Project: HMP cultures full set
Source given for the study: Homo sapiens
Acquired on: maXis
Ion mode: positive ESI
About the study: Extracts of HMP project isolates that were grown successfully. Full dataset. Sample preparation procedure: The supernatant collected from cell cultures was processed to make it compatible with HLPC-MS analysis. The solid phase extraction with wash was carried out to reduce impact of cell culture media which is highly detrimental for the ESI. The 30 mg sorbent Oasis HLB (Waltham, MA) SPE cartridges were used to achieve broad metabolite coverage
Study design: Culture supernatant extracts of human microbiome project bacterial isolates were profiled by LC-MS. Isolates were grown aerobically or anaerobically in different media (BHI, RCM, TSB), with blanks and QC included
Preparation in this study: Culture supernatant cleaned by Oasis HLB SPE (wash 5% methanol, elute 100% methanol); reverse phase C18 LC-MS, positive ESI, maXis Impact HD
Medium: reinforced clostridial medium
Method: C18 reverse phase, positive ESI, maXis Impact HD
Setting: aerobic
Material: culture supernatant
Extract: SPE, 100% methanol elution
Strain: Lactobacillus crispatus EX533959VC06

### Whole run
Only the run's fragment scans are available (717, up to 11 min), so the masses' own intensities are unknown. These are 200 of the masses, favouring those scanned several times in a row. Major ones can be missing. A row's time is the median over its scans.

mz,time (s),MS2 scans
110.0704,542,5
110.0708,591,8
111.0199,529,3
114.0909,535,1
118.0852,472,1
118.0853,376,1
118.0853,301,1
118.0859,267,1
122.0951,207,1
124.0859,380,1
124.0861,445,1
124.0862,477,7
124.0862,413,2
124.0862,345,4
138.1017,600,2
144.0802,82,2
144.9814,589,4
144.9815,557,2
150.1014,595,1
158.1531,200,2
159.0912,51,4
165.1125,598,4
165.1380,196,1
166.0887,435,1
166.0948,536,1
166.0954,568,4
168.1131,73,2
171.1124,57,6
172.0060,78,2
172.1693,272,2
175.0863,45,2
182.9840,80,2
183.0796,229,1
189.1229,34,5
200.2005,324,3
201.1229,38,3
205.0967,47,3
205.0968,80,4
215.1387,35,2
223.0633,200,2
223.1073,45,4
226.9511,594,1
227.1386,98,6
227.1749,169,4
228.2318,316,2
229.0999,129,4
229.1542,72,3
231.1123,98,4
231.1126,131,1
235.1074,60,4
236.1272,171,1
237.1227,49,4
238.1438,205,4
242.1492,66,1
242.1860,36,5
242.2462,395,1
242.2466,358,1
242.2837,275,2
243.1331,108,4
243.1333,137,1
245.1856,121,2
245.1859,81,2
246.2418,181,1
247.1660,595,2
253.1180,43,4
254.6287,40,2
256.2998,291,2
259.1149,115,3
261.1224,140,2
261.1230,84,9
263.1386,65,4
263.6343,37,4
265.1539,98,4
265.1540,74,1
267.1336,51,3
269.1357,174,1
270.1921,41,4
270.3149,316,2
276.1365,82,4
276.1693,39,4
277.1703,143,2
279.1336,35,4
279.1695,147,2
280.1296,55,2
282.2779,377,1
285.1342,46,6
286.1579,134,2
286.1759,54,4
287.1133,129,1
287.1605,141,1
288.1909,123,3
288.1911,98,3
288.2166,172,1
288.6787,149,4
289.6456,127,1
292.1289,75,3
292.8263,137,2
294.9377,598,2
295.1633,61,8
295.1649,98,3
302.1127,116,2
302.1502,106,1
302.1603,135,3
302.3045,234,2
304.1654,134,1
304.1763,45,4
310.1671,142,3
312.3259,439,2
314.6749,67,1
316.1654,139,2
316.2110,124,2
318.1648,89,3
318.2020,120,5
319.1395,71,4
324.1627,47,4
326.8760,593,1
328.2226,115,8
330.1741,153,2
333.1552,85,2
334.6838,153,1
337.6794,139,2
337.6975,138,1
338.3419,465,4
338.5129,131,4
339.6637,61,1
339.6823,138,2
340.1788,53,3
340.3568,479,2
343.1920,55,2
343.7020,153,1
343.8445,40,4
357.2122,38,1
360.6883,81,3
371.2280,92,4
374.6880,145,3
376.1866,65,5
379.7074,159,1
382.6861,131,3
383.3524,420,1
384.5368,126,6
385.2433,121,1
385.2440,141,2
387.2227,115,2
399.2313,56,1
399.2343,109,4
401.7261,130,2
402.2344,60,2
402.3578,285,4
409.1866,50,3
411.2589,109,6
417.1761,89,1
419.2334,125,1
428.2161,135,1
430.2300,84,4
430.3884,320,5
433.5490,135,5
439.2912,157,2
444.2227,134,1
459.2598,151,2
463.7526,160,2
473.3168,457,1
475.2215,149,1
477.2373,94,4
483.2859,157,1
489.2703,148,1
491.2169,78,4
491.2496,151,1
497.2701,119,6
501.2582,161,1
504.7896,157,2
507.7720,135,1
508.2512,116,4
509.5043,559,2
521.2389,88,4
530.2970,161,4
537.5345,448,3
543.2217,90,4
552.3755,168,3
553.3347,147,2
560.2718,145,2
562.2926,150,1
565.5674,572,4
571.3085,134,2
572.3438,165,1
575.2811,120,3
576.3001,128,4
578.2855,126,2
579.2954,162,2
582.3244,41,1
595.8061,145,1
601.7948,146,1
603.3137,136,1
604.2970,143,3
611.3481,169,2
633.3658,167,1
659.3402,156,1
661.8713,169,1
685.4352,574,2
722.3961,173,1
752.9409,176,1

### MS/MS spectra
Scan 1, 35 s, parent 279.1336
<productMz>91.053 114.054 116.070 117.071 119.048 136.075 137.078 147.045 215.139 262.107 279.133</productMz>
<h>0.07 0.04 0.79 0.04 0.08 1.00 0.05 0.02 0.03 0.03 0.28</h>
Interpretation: Losses: H3N (ammonia) to 262.107. Characteristic ions: 136.075 tyrosine immonium, 91.053 benzyl/tropylium. C14H18N2O4, seen as [M+H]+. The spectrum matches tyrosyl-proline, NC(Cc1ccc(O)cc1)C(=O)N1CCCC1C(=O)O (MSI level 2). No standard was run, so an isomer is possible. Belongs to Organic acids and derivatives / Carboxylic acids and derivatives.

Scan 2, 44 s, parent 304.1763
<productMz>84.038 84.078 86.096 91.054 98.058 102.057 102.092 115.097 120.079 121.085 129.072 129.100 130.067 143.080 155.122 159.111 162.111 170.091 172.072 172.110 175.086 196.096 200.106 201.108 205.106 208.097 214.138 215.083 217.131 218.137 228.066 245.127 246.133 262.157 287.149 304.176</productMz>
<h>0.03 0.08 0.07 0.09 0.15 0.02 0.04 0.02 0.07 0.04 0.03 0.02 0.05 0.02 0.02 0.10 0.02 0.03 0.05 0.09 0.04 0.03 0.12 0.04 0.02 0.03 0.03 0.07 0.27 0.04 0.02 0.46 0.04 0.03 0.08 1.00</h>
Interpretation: Precursor loses NH3 to 287.149. Assigned ions: 287.149 C15H19N4O2+, 245.127 C14H17N2O2+, 200.106 C13H14NO+, 172.110 C12H14N+, 91.054 C7H7+, 86.096 C5H12N+. [M+H]+ of C15H21N5O2; probably N=C(N)NCCCC1NC(=O)C(Cc2ccccc2)NC1=O or a near isomer. Estimated probability 0.75. Class: Carboxylic acids and derivatives.

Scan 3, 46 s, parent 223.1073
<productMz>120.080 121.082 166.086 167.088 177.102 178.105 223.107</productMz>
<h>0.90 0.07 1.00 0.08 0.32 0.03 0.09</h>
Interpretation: Fragments: 177.102 C10H13N2O+, 166.086 C9H12NO2+. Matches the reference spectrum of Glycyl-L-phenylalanine. Formula C11H14N2O3, ion [M+H]+, structure NCC(=O)NC(Cc1ccccc1)C(=O)O. (Organic acids and derivatives / Carboxylic acids and derivatives)

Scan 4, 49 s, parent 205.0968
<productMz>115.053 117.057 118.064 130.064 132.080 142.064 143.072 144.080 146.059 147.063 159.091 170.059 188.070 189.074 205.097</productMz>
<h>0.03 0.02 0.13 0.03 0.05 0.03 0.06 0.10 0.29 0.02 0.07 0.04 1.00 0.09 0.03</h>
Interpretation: Fragments: 188.070 C11H10NO2+, 146.059 C9H8NO+, 118.064 C8H8N+. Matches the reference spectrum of Tryptophan. Formula C11H12N2O2, ion [M+H]+, structure NC(Cc1c[nH]c2ccccc12)C(=O)O. Alternative with the same formula: O=C(O)CNCc1c[nH]c2ccccc12. Belongs to Organoheterocyclic compounds > Indoles and derivatives.

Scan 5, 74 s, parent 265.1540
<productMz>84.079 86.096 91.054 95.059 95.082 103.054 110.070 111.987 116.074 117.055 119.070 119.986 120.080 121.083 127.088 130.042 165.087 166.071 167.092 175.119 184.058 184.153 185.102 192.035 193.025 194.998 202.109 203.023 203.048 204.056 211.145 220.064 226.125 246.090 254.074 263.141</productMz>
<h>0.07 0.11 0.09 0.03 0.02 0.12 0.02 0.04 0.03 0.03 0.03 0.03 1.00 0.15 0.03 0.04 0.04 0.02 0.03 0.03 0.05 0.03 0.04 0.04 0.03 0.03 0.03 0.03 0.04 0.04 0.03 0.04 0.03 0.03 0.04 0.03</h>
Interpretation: Peaks explained: 103.054 C8H7+, 91.054 C7H7+, 86.096 C5H12N+. Tentatively Phenylalanylvaline, CC(C)C(NC(=O)C(N)Cc1ccccc1)C(=O)O or a related isomer (C14H20N2O3, [M+H]+). Estimated probability 0.58. Class: Carboxylic acids and derivatives.
Possible structures for C14H20N2O3 [M+H]+ (probability): Phenylalanylvaline, CC(C)C(NC(=O)C(N)Cc1ccccc1)C(=O)O, p=10%; something else, p=90%

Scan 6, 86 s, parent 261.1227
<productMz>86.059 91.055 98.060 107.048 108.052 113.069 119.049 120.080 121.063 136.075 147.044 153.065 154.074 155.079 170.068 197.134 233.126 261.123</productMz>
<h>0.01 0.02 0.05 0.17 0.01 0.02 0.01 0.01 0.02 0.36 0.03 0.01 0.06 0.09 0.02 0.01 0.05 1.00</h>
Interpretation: Fragments: 136.075 C8H10NO+, 107.048 C7H7O+, 98.060 C5H8NO+. C14H16N2O3, [M+H]+: cyclo(tyrosyl-prolyl) or an isomer (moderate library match). O=C1C(Cc2ccc(O)cc2)N=C(O)C2CCCN12. Belongs to Organic acids and derivatives > Carboxylic acids and derivatives.

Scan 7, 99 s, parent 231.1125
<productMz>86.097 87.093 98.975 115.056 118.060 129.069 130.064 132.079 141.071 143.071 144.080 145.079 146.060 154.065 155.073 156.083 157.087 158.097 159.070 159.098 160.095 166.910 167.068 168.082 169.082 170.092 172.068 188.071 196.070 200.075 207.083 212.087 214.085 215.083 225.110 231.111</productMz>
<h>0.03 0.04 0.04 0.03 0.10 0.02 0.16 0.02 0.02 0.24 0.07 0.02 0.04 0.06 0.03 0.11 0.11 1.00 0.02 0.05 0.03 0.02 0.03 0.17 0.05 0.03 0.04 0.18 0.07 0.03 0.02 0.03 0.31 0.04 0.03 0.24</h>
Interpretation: Fragment formulas: 214.085 C13H12NO2+, 188.071 C11H10NO2+, 168.082 C12H10N+, 158.097 C11H12N+. Level 3: C13H14N2O2 | [M+H]+ | Tetrahydroharman-3-carboxylic acid or isomer | CC1NC(C(=O)O)Cc2c1[nH]c1ccccc21. Compound class: Alkaloids and derivatives > Harmala alkaloids.

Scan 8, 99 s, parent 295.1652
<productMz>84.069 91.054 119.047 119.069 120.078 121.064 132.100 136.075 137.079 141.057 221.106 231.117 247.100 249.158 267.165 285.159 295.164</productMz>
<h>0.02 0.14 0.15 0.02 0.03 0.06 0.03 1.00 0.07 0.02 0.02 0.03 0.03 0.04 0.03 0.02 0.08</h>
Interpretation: Peaks explained: 136.075 C8H10NO+, 121.064 C8H9O+, 91.054 C7H7+. H-Tyr-Leu-OH, CC(C)CC(NC(=O)C(N)Cc1ccc(O)cc1)C(=O)O or a close isomer (C15H22N2O4, [M+H]+). Estimated probability 0.91. Class: Carboxylic acids and derivatives.
Possible structures for C15H22N2O4 [M+H]+ (probability): H-Tyr-Leu-OH, CC(C)CC(NC(=O)C(N)Cc1ccc(O)cc1)C(=O)O, p=39%; H-Tyr-Ile-OH, CCC(C)C(NC(=O)C(N)Cc1ccc(O)cc1)C(=O)O, p=9%; something else, p=52%

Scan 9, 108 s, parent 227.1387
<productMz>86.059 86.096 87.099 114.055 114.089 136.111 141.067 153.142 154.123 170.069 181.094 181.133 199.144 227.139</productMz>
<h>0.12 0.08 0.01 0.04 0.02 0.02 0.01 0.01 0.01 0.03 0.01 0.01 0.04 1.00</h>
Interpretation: cyclo(L-Leu-L-4-Hyp), C11H18N2O3, [M+H]+, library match (level 2). SMILES CC(C)CC1NC(=O)C2CC(O)CN2C1=O Stereochemistry is not determined. Compound class: Organic acids and derivatives > Carboxylic acids and derivatives.

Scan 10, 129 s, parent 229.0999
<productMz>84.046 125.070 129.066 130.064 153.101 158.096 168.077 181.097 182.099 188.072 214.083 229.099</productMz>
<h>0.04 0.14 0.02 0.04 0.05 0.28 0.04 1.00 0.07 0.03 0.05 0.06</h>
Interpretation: Precursor loses CH4S to 181.097. Fragments: 181.097 C9H13N2O2+, 153.101 C8H13N2O+, 125.070 C6H9N2O+. Tentatively cyclo(methionylpropyl), CSCCC1NC(=O)C2CCCN2C1=O or a related isomer (C10H16N2O2S, [M+H]+). Estimated probability 0.64. Class: Carboxylic acids and derivatives.

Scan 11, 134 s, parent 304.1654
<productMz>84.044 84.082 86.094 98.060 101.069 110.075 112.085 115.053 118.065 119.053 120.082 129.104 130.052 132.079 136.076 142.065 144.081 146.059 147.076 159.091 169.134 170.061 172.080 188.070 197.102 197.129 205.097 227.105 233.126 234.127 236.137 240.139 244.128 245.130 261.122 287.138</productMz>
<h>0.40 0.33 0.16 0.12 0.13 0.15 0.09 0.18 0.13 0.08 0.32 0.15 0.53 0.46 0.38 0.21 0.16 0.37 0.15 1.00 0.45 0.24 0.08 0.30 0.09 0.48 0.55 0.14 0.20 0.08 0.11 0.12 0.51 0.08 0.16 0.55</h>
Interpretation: Precursor loses NH3 to 287.138. Fragment formulas: 287.138 C16H19N2O3+, 159.091 C10H11N2+. [M+H]+ of C16H21N3O3; probably Val-trp, CC(C)C(N)C(=O)NC(Cc1c[nH]c2ccccc12)C(=O)O or a near isomer. Estimated probability 0.77. Class: Carboxylic acids and derivatives.
Possible structures for C16H21N3O3 [M+H]+ (probability): Val-trp, CC(C)C(N)C(=O)NC(Cc1c[nH]c2ccccc12)C(=O)O, p=29%; tryptophylvaline, CC(C)C(NC(=O)C(N)Cc1c[nH]c2ccccc12)C(=O)O, p=16%; 2-(2-aminopentanoylamino)-3-(1H-indol-3-yl)propanoic acid, CCCC(N)C(=O)NC(Cc1c[nH]c2ccccc12)C(=O)O, p=7%; NCCCCC(=O)NC(Cc1c[nH]c2ccccc12)C(=O)O (in silico), p=3%; something else, p=45%

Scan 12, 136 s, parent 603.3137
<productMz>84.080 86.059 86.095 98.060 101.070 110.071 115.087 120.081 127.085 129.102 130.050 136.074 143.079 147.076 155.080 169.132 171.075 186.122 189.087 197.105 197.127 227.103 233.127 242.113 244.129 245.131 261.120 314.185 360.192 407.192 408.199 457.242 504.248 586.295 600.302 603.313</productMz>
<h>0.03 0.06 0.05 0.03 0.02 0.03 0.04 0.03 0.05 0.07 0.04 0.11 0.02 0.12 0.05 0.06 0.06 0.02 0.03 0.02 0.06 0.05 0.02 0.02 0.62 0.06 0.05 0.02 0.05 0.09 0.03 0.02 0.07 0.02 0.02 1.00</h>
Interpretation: Assigned product ions: 407.192 C19H27N4O6+, 244.129 C10H18N3O4+, 147.076 C5H11N2O3+, 136.074 C8H10NO+. [M+H]+ of C29H42N6O8; probably CC(C)C(N)C(=O)N1CCCC1C(=O)NC(Cc1ccc(O)cc1)C(=O)N1CCCC1C(=O)NC(CCC(N)=O)C(=O)O or a near isomer. Estimated probability 0.74. Class: Polypeptides.

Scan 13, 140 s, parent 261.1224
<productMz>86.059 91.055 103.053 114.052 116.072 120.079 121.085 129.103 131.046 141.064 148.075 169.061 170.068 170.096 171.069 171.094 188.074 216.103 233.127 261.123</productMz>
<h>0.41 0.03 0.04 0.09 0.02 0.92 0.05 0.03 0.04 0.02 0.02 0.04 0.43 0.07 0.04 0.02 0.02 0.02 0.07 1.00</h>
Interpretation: Neutral losses: CO (carbon monoxide) to 233.127. Tentative: cyclo(Phe-4-Hyp) (C14H16N2O3, [M+H]+), O=C1NC(Cc2ccccc2)C(=O)N2CC(O)CC12, or a close isomer. Ambiguous: cyclo(-L-Phe-D-6-Hyp) (O=C1C(Cc2ccccc2)NC(=O)C2(O)CCCN12) fits too. Class: Organic acids and derivatives / Carboxylic acids and derivatives.

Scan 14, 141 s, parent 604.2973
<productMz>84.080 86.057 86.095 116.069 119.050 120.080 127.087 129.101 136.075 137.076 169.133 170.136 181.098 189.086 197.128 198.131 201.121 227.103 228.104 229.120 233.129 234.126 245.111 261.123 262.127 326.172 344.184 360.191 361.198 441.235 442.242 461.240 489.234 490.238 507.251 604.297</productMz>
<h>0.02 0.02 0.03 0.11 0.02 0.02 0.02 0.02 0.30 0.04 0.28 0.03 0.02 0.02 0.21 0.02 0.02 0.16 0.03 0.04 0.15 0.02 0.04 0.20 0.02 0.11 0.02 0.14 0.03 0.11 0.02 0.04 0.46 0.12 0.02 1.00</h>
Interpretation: [M+H]+ of C29H41N5O9; probably beta-casochemotide-1, CC(C)C(NC(=O)C1CCCN1C(=O)C(N)Cc1ccc(O)cc1)C(=O)NC(CCC(=O)O)C(=O)N1CCCC1C(=O)O or a near isomer. Estimated probability 0.77. Class: Polypeptides.

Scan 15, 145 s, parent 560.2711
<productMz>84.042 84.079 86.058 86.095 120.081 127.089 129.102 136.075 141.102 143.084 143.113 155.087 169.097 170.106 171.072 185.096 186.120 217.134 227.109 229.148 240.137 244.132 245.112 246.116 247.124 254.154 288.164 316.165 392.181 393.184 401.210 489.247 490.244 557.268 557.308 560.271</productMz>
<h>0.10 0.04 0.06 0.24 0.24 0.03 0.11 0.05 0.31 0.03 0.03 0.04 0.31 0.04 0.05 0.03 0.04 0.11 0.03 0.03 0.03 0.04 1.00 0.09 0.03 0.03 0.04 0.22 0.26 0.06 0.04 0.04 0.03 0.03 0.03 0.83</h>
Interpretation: [M+H]+ of C27H37N5O8; probably CC(N)C(=O)N1CCCC1C(=O)NC(Cc1ccccc1)C(=O)N1CCCC1C(=O)NC(CCC(=O)O)C(=O)O or a near isomer. Estimated probability 0.73.

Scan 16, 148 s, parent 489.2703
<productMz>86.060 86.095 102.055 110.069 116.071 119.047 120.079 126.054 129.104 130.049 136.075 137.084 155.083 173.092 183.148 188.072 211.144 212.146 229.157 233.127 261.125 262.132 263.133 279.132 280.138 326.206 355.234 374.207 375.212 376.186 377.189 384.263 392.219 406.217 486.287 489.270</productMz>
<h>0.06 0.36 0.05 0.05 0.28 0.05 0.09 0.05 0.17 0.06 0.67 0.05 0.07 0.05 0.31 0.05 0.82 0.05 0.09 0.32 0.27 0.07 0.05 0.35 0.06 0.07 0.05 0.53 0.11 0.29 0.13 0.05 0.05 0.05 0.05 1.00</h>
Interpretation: Fragments: 211.144 C11H19N2O2+, 136.075 C8H10NO+. Tentatively CC(C)CC(N)C(=O)N1CCCC1C(=O)NC(Cc1ccc(O)cc1)C(=O)N1CCCC1C(=O)O or a related isomer (C25H36N4O6, [M+H]+). Estimated probability 0.52. Class: Polypeptides.
Possible structures for C25H36N4O6 [M+H]+ (probability): CC(C)CC(N)C(=O)N1CCCC1C(=O)NC(Cc1ccc(O)cc1)C(=O)N1CCCC1C(=O)O, p=34%; CCC(C)C(N)C(=O)N1CCCC1C(=O)NC(Cc1ccc(O)cc1)C(=O)N1CCCC1C(=O)O (in silico), p=6%; something else, p=60%

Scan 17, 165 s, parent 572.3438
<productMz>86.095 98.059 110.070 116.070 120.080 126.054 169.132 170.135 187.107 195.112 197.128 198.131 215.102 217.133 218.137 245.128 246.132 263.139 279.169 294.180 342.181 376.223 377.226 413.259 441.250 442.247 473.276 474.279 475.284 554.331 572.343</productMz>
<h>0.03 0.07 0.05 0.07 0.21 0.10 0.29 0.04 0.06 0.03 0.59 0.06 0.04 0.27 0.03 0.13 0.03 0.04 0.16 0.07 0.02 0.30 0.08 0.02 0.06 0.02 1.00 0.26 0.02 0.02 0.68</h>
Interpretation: Assigned ions: 473.276 C25H37N4O5+, 376.223 C20H30N3O4+, 279.169 C15H23N2O3+, 217.133 C13H17N2O+, 197.128 C10H17N2O2+, 169.132 C9H17N2O+. Tentatively CC(C)CC(NC(=O)C(Cc1ccccc1)NC(=O)C1CCCN1C(=O)C1CCCN1C(=O)C(N)C(C)C)C(=O)O or a related isomer (C30H45N5O6, [M+H]+). Estimated probability 0.55. Class: Polypeptides.

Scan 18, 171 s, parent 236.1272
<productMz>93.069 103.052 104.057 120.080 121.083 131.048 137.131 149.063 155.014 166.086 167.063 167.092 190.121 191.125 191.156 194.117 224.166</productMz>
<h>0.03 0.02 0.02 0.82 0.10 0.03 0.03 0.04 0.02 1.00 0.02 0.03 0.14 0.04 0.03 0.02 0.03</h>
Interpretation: Fragments: 166.086 C9H12NO2+, 93.069 C7H9+. Neutral formula C13H17NO3 ([M+H]+); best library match Phe-C4:0, SMILES CCCC(=O)NC(Cc1ccccc1)C(=O)O. Isomers are not excluded.

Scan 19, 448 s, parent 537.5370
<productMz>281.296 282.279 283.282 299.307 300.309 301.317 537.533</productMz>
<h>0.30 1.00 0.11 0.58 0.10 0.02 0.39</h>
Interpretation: Assigned product ions: 299.307 C18H39N2O+, 282.279 C18H36NO+, 281.296 C18H37N2+. Tentatively N-[2-(hexadecanoylamino)ethyl]hexadecanamide, CCCCCCCCCCCCCCCC(=O)NCCNC(=O)CCCCCCCCCCCCCCC or a related isomer (C34H68N2O2, [M+H]+). Estimated probability 0.68. Class: Fatty Acyls.

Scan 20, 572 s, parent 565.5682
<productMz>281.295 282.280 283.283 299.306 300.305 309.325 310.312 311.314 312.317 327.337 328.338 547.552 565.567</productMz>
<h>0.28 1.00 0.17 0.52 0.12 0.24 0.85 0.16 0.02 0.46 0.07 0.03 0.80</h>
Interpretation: Fragments: 310.312 C20H40NO+, 299.306 C18H39N2O+, 282.280 C18H36NO+. [M+H]+ of C36H72N2O2; probably N-[2-(hexadecanoylamino)ethyl]octadecanamide, CCCCCCCCCCCCCCCCCC(=O)NCCNC(=O)CCCCCCCCCCCCCCC or a near isomer. Estimated probability 0.73. Class: Fatty Acyls.

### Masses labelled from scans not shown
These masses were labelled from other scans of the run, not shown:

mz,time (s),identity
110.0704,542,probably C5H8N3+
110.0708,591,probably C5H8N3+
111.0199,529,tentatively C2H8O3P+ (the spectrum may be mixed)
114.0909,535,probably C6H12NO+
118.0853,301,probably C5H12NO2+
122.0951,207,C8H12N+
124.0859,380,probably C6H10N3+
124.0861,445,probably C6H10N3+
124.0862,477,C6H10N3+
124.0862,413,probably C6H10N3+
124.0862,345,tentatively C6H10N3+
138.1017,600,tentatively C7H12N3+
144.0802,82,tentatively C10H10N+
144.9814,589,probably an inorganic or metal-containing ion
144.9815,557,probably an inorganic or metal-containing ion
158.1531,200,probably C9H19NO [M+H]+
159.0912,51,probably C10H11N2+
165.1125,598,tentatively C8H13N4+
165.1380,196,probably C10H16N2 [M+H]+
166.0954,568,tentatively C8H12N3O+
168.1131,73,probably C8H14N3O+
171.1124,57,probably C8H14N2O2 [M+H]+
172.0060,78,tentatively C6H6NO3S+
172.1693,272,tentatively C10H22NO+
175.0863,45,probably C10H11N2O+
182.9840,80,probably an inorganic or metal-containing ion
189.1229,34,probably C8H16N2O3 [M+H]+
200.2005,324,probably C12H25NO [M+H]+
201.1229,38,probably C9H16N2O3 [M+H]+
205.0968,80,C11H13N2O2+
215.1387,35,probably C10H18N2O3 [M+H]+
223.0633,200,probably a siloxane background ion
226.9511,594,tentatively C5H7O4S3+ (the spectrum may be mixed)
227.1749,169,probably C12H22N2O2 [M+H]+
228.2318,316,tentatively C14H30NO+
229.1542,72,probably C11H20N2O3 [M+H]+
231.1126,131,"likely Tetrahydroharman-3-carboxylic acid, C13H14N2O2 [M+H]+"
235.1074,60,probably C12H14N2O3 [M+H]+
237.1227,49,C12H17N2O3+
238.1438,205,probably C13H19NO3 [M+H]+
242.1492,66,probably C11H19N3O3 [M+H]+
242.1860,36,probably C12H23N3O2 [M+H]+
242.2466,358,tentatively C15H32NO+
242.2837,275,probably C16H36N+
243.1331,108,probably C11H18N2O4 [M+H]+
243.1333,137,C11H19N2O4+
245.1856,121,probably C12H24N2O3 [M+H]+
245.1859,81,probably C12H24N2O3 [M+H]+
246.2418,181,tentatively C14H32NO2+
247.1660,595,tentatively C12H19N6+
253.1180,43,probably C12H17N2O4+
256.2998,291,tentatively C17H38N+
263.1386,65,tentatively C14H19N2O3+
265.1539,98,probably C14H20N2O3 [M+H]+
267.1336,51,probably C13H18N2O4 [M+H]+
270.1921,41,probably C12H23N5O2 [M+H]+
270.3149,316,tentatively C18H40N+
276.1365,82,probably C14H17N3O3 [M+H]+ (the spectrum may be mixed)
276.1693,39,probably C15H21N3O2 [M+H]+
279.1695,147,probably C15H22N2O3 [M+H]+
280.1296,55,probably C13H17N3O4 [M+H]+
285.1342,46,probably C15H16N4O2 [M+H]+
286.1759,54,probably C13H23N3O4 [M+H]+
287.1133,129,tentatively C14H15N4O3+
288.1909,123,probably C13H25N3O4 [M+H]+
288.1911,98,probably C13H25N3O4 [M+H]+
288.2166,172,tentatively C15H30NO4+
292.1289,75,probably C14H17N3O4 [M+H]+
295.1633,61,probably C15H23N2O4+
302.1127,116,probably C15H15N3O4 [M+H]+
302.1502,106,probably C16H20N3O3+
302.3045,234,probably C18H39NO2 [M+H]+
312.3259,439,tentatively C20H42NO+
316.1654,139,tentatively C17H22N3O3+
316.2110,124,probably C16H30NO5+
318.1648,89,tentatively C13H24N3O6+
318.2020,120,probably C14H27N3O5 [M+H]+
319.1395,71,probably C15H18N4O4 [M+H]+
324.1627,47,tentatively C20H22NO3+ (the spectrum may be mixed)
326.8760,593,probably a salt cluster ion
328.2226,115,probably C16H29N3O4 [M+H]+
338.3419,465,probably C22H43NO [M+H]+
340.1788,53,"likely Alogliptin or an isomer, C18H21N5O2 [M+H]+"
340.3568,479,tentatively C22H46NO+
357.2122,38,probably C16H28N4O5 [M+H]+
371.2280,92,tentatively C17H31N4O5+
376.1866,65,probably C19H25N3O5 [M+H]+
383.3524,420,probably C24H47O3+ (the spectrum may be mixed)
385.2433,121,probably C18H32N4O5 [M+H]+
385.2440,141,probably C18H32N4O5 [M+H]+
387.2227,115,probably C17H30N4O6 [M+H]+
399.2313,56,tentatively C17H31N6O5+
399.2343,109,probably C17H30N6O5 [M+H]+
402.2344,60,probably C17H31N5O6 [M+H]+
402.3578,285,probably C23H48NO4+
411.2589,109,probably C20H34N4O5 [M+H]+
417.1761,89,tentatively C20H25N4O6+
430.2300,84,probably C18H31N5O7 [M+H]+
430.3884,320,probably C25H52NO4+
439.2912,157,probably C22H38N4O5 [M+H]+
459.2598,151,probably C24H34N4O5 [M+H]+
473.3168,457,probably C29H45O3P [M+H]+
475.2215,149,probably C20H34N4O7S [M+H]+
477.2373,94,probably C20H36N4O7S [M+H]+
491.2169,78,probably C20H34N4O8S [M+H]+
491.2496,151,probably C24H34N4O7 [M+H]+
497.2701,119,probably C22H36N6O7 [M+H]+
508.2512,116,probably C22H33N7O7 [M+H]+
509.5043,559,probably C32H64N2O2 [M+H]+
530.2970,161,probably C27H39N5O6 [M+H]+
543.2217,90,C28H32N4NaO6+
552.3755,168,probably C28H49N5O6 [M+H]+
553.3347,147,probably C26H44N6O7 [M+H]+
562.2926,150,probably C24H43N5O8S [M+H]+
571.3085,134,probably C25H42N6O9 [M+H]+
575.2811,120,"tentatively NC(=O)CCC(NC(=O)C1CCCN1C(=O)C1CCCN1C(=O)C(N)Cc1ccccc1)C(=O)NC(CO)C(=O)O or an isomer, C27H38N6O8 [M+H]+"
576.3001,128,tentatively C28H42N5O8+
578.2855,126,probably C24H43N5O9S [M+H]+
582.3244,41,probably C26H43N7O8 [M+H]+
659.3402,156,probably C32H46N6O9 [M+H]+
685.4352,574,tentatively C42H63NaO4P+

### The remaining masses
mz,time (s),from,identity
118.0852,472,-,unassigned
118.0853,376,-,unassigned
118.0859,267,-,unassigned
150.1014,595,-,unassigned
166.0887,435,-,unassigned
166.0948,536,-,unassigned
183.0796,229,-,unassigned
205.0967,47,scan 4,"putatively Tryptophan or an isomer, C11H12N2O2 [M+H]+"
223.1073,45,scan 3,"putatively Glycyl-L-phenylalanine, C11H14N2O3 [M+H]+"
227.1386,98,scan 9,"putatively cyclo(L-Leu-L-4-Hyp) or an isomer, C11H18N2O3 [M+H]+"
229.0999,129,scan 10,"tentatively cyclo(methionylpropyl) or an isomer, C10H16N2O2S [M+H]+"
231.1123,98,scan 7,"tentatively Tetrahydroharman-3-carboxylic acid or an isomer, C13H14N2O2 [M+H]+"
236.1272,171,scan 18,"putatively Phe-C4:0, C13H17NO3 [M+H]+"
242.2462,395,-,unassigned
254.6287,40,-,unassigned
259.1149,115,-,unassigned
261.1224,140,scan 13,"tentatively cyclo(Phe-4-Hyp) or an isomer, C14H16N2O3 [M+H]+"
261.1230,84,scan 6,"tentatively cyclo(tyrosyl-prolyl) or an isomer, C14H16N2O3 [M+H]+"
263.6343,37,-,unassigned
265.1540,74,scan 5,"tentatively Phenylalanylvaline or an isomer, C14H20N2O3 [M+H]+"
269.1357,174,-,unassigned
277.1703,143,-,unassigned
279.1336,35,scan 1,"putatively tyrosyl-proline, C14H18N2O4 [M+H]+"
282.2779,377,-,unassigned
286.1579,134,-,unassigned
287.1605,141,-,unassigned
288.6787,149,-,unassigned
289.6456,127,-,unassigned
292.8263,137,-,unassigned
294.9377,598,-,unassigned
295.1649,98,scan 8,"H-Tyr-Leu-OH or an isomer, C15H22N2O4 [M+H]+"
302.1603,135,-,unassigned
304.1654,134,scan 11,"likely Val-trp or an isomer, C16H21N3O3 [M+H]+"
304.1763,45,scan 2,"likely N=C(N)NCCCC1NC(=O)C(Cc2ccccc2)NC1=O or an isomer, C15H21N5O2 [M+H]+"
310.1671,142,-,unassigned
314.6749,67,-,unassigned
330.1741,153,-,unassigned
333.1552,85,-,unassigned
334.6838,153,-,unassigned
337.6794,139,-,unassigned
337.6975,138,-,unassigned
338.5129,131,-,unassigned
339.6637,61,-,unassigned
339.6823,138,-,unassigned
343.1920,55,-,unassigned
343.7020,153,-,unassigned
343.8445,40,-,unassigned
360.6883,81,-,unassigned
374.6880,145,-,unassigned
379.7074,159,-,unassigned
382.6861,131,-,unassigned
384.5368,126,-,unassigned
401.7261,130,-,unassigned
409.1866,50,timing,probably [2M+H]+ of the molecule that gives 205.0967 (putatively Tryptophan or an isomer)
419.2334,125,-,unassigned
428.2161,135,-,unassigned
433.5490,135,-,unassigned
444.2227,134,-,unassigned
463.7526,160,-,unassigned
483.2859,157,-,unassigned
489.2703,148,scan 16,"tentatively CC(C)CC(N)C(=O)N1CCCC1C(=O)NC(Cc1ccc(O)cc1)C(=O)N1CCCC1C(=O)O or an isomer, C25H36N4O6 [M+H]+"
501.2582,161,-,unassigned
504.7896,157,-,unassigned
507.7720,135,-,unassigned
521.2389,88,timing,probably [2M+H]+ of the molecule that gives 261.1230 (tentatively cyclo(tyrosyl-prolyl) or an isomer)
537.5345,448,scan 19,"tentatively N-[2-(hexadecanoylamino)ethyl]hexadecanamide or an isomer, C34H68N2O2 [M+H]+, usually a lab contaminant"
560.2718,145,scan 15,"likely CC(N)C(=O)N1CCCC1C(=O)NC(Cc1ccccc1)C(=O)N1CCCC1C(=O)NC(CCC(=O)O)C(=O)O or an isomer, C27H37N5O8 [M+H]+"
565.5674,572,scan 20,"likely N-[2-(hexadecanoylamino)ethyl]octadecanamide or an isomer, C36H72N2O2 [M+H]+, usually a lab contaminant"
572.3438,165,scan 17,"tentatively CC(C)CC(NC(=O)C(Cc1ccccc1)NC(=O)C1CCCN1C(=O)C1CCCN1C(=O)C(N)C(C)C)C(=O)O or an isomer, C30H45N5O6 [M+H]+"
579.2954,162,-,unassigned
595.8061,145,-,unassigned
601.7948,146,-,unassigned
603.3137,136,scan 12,"likely CC(C)C(N)C(=O)N1CCCC1C(=O)NC(Cc1ccc(O)cc1)C(=O)N1CCCC1C(=O)NC(CCC(N)=O)C(=O)O or an isomer, C29H42N6O8 [M+H]+"
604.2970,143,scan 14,"likely beta-casochemotide-1 or an isomer, C29H41N5O9 [M+H]+"
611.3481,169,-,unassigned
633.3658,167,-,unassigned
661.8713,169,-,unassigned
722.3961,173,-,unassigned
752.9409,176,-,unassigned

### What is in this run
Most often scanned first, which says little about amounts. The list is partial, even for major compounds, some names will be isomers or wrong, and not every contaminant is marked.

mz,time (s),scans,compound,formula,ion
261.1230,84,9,tentatively cyclo(tyrosyl-prolyl) or an isomer,C14H16N2O3,[M+H]+
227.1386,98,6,putatively cyclo(L-Leu-L-4-Hyp) or an isomer,C11H18N2O3,[M+H]+
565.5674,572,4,"likely N-[2-(hexadecanoylamino)ethyl]octadecanamide or an isomer, usually a lab contaminant",C36H72N2O2,[M+H]+
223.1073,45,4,putatively Glycyl-L-phenylalanine,C11H14N2O3,[M+H]+
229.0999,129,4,tentatively cyclo(methionylpropyl) or an isomer,C10H16N2O2S,[M+H]+
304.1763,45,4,likely N=C(N)NCCCC1NC(=O)C(Cc2ccccc2)NC1=O or an isomer,C15H21N5O2,[M+H]+
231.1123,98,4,tentatively Tetrahydroharman-3-carboxylic acid or an isomer,C13H14N2O2,[M+H]+
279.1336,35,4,putatively tyrosyl-proline,C14H18N2O4,[M+H]+
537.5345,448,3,"tentatively N-[2-(hexadecanoylamino)ethyl]hexadecanamide or an isomer, usually a lab contaminant",C34H68N2O2,[M+H]+
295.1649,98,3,H-Tyr-Leu-OH or an isomer,C15H22N2O4,[M+H]+
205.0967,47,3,putatively Tryptophan or an isomer,C11H12N2O2,[M+H]+
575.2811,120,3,tentatively NC(=O)CCC(NC(=O)C1CCCN1C(=O)C1CCCN1C(=O)C(N)Cc1ccccc1)C(=O)NC(CO)C(=O)O or an isomer,C27H38N6O8,[M+H]+
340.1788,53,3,likely Alogliptin or an isomer,C18H21N5O2,[M+H]+
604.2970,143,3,likely beta-casochemotide-1 or an isomer,C29H41N5O9,[M+H]+
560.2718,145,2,likely CC(N)C(=O)N1CCCC1C(=O)NC(Cc1ccccc1)C(=O)N1CCCC1C(=O)NC(CCC(=O)O)C(=O)O or an isomer,C27H37N5O8,[M+H]+
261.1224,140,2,tentatively cyclo(Phe-4-Hyp) or an isomer,C14H16N2O3,[M+H]+
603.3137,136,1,likely CC(C)C(N)C(=O)N1CCCC1C(=O)NC(Cc1ccc(O)cc1)C(=O)N1CCCC1C(=O)NC(CCC(N)=O)C(=O)O or an isomer,C29H42N6O8,[M+H]+
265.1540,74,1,tentatively Phenylalanylvaline or an isomer,C14H20N2O3,[M+H]+
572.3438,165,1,tentatively CC(C)CC(NC(=O)C(Cc1ccccc1)NC(=O)C1CCCN1C(=O)C1CCCN1C(=O)C(N)C(C)C)C(=O)O or an isomer,C30H45N5O6,[M+H]+
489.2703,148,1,tentatively CC(C)CC(N)C(=O)N1CCCC1C(=O)NC(Cc1ccc(O)cc1)C(=O)N1CCCC1C(=O)O or an isomer,C25H36N4O6,[M+H]+
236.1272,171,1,putatively Phe-C4:0,C13H17NO3,[M+H]+
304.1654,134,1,likely Val-trp or an isomer,C16H21N3O3,[M+H]+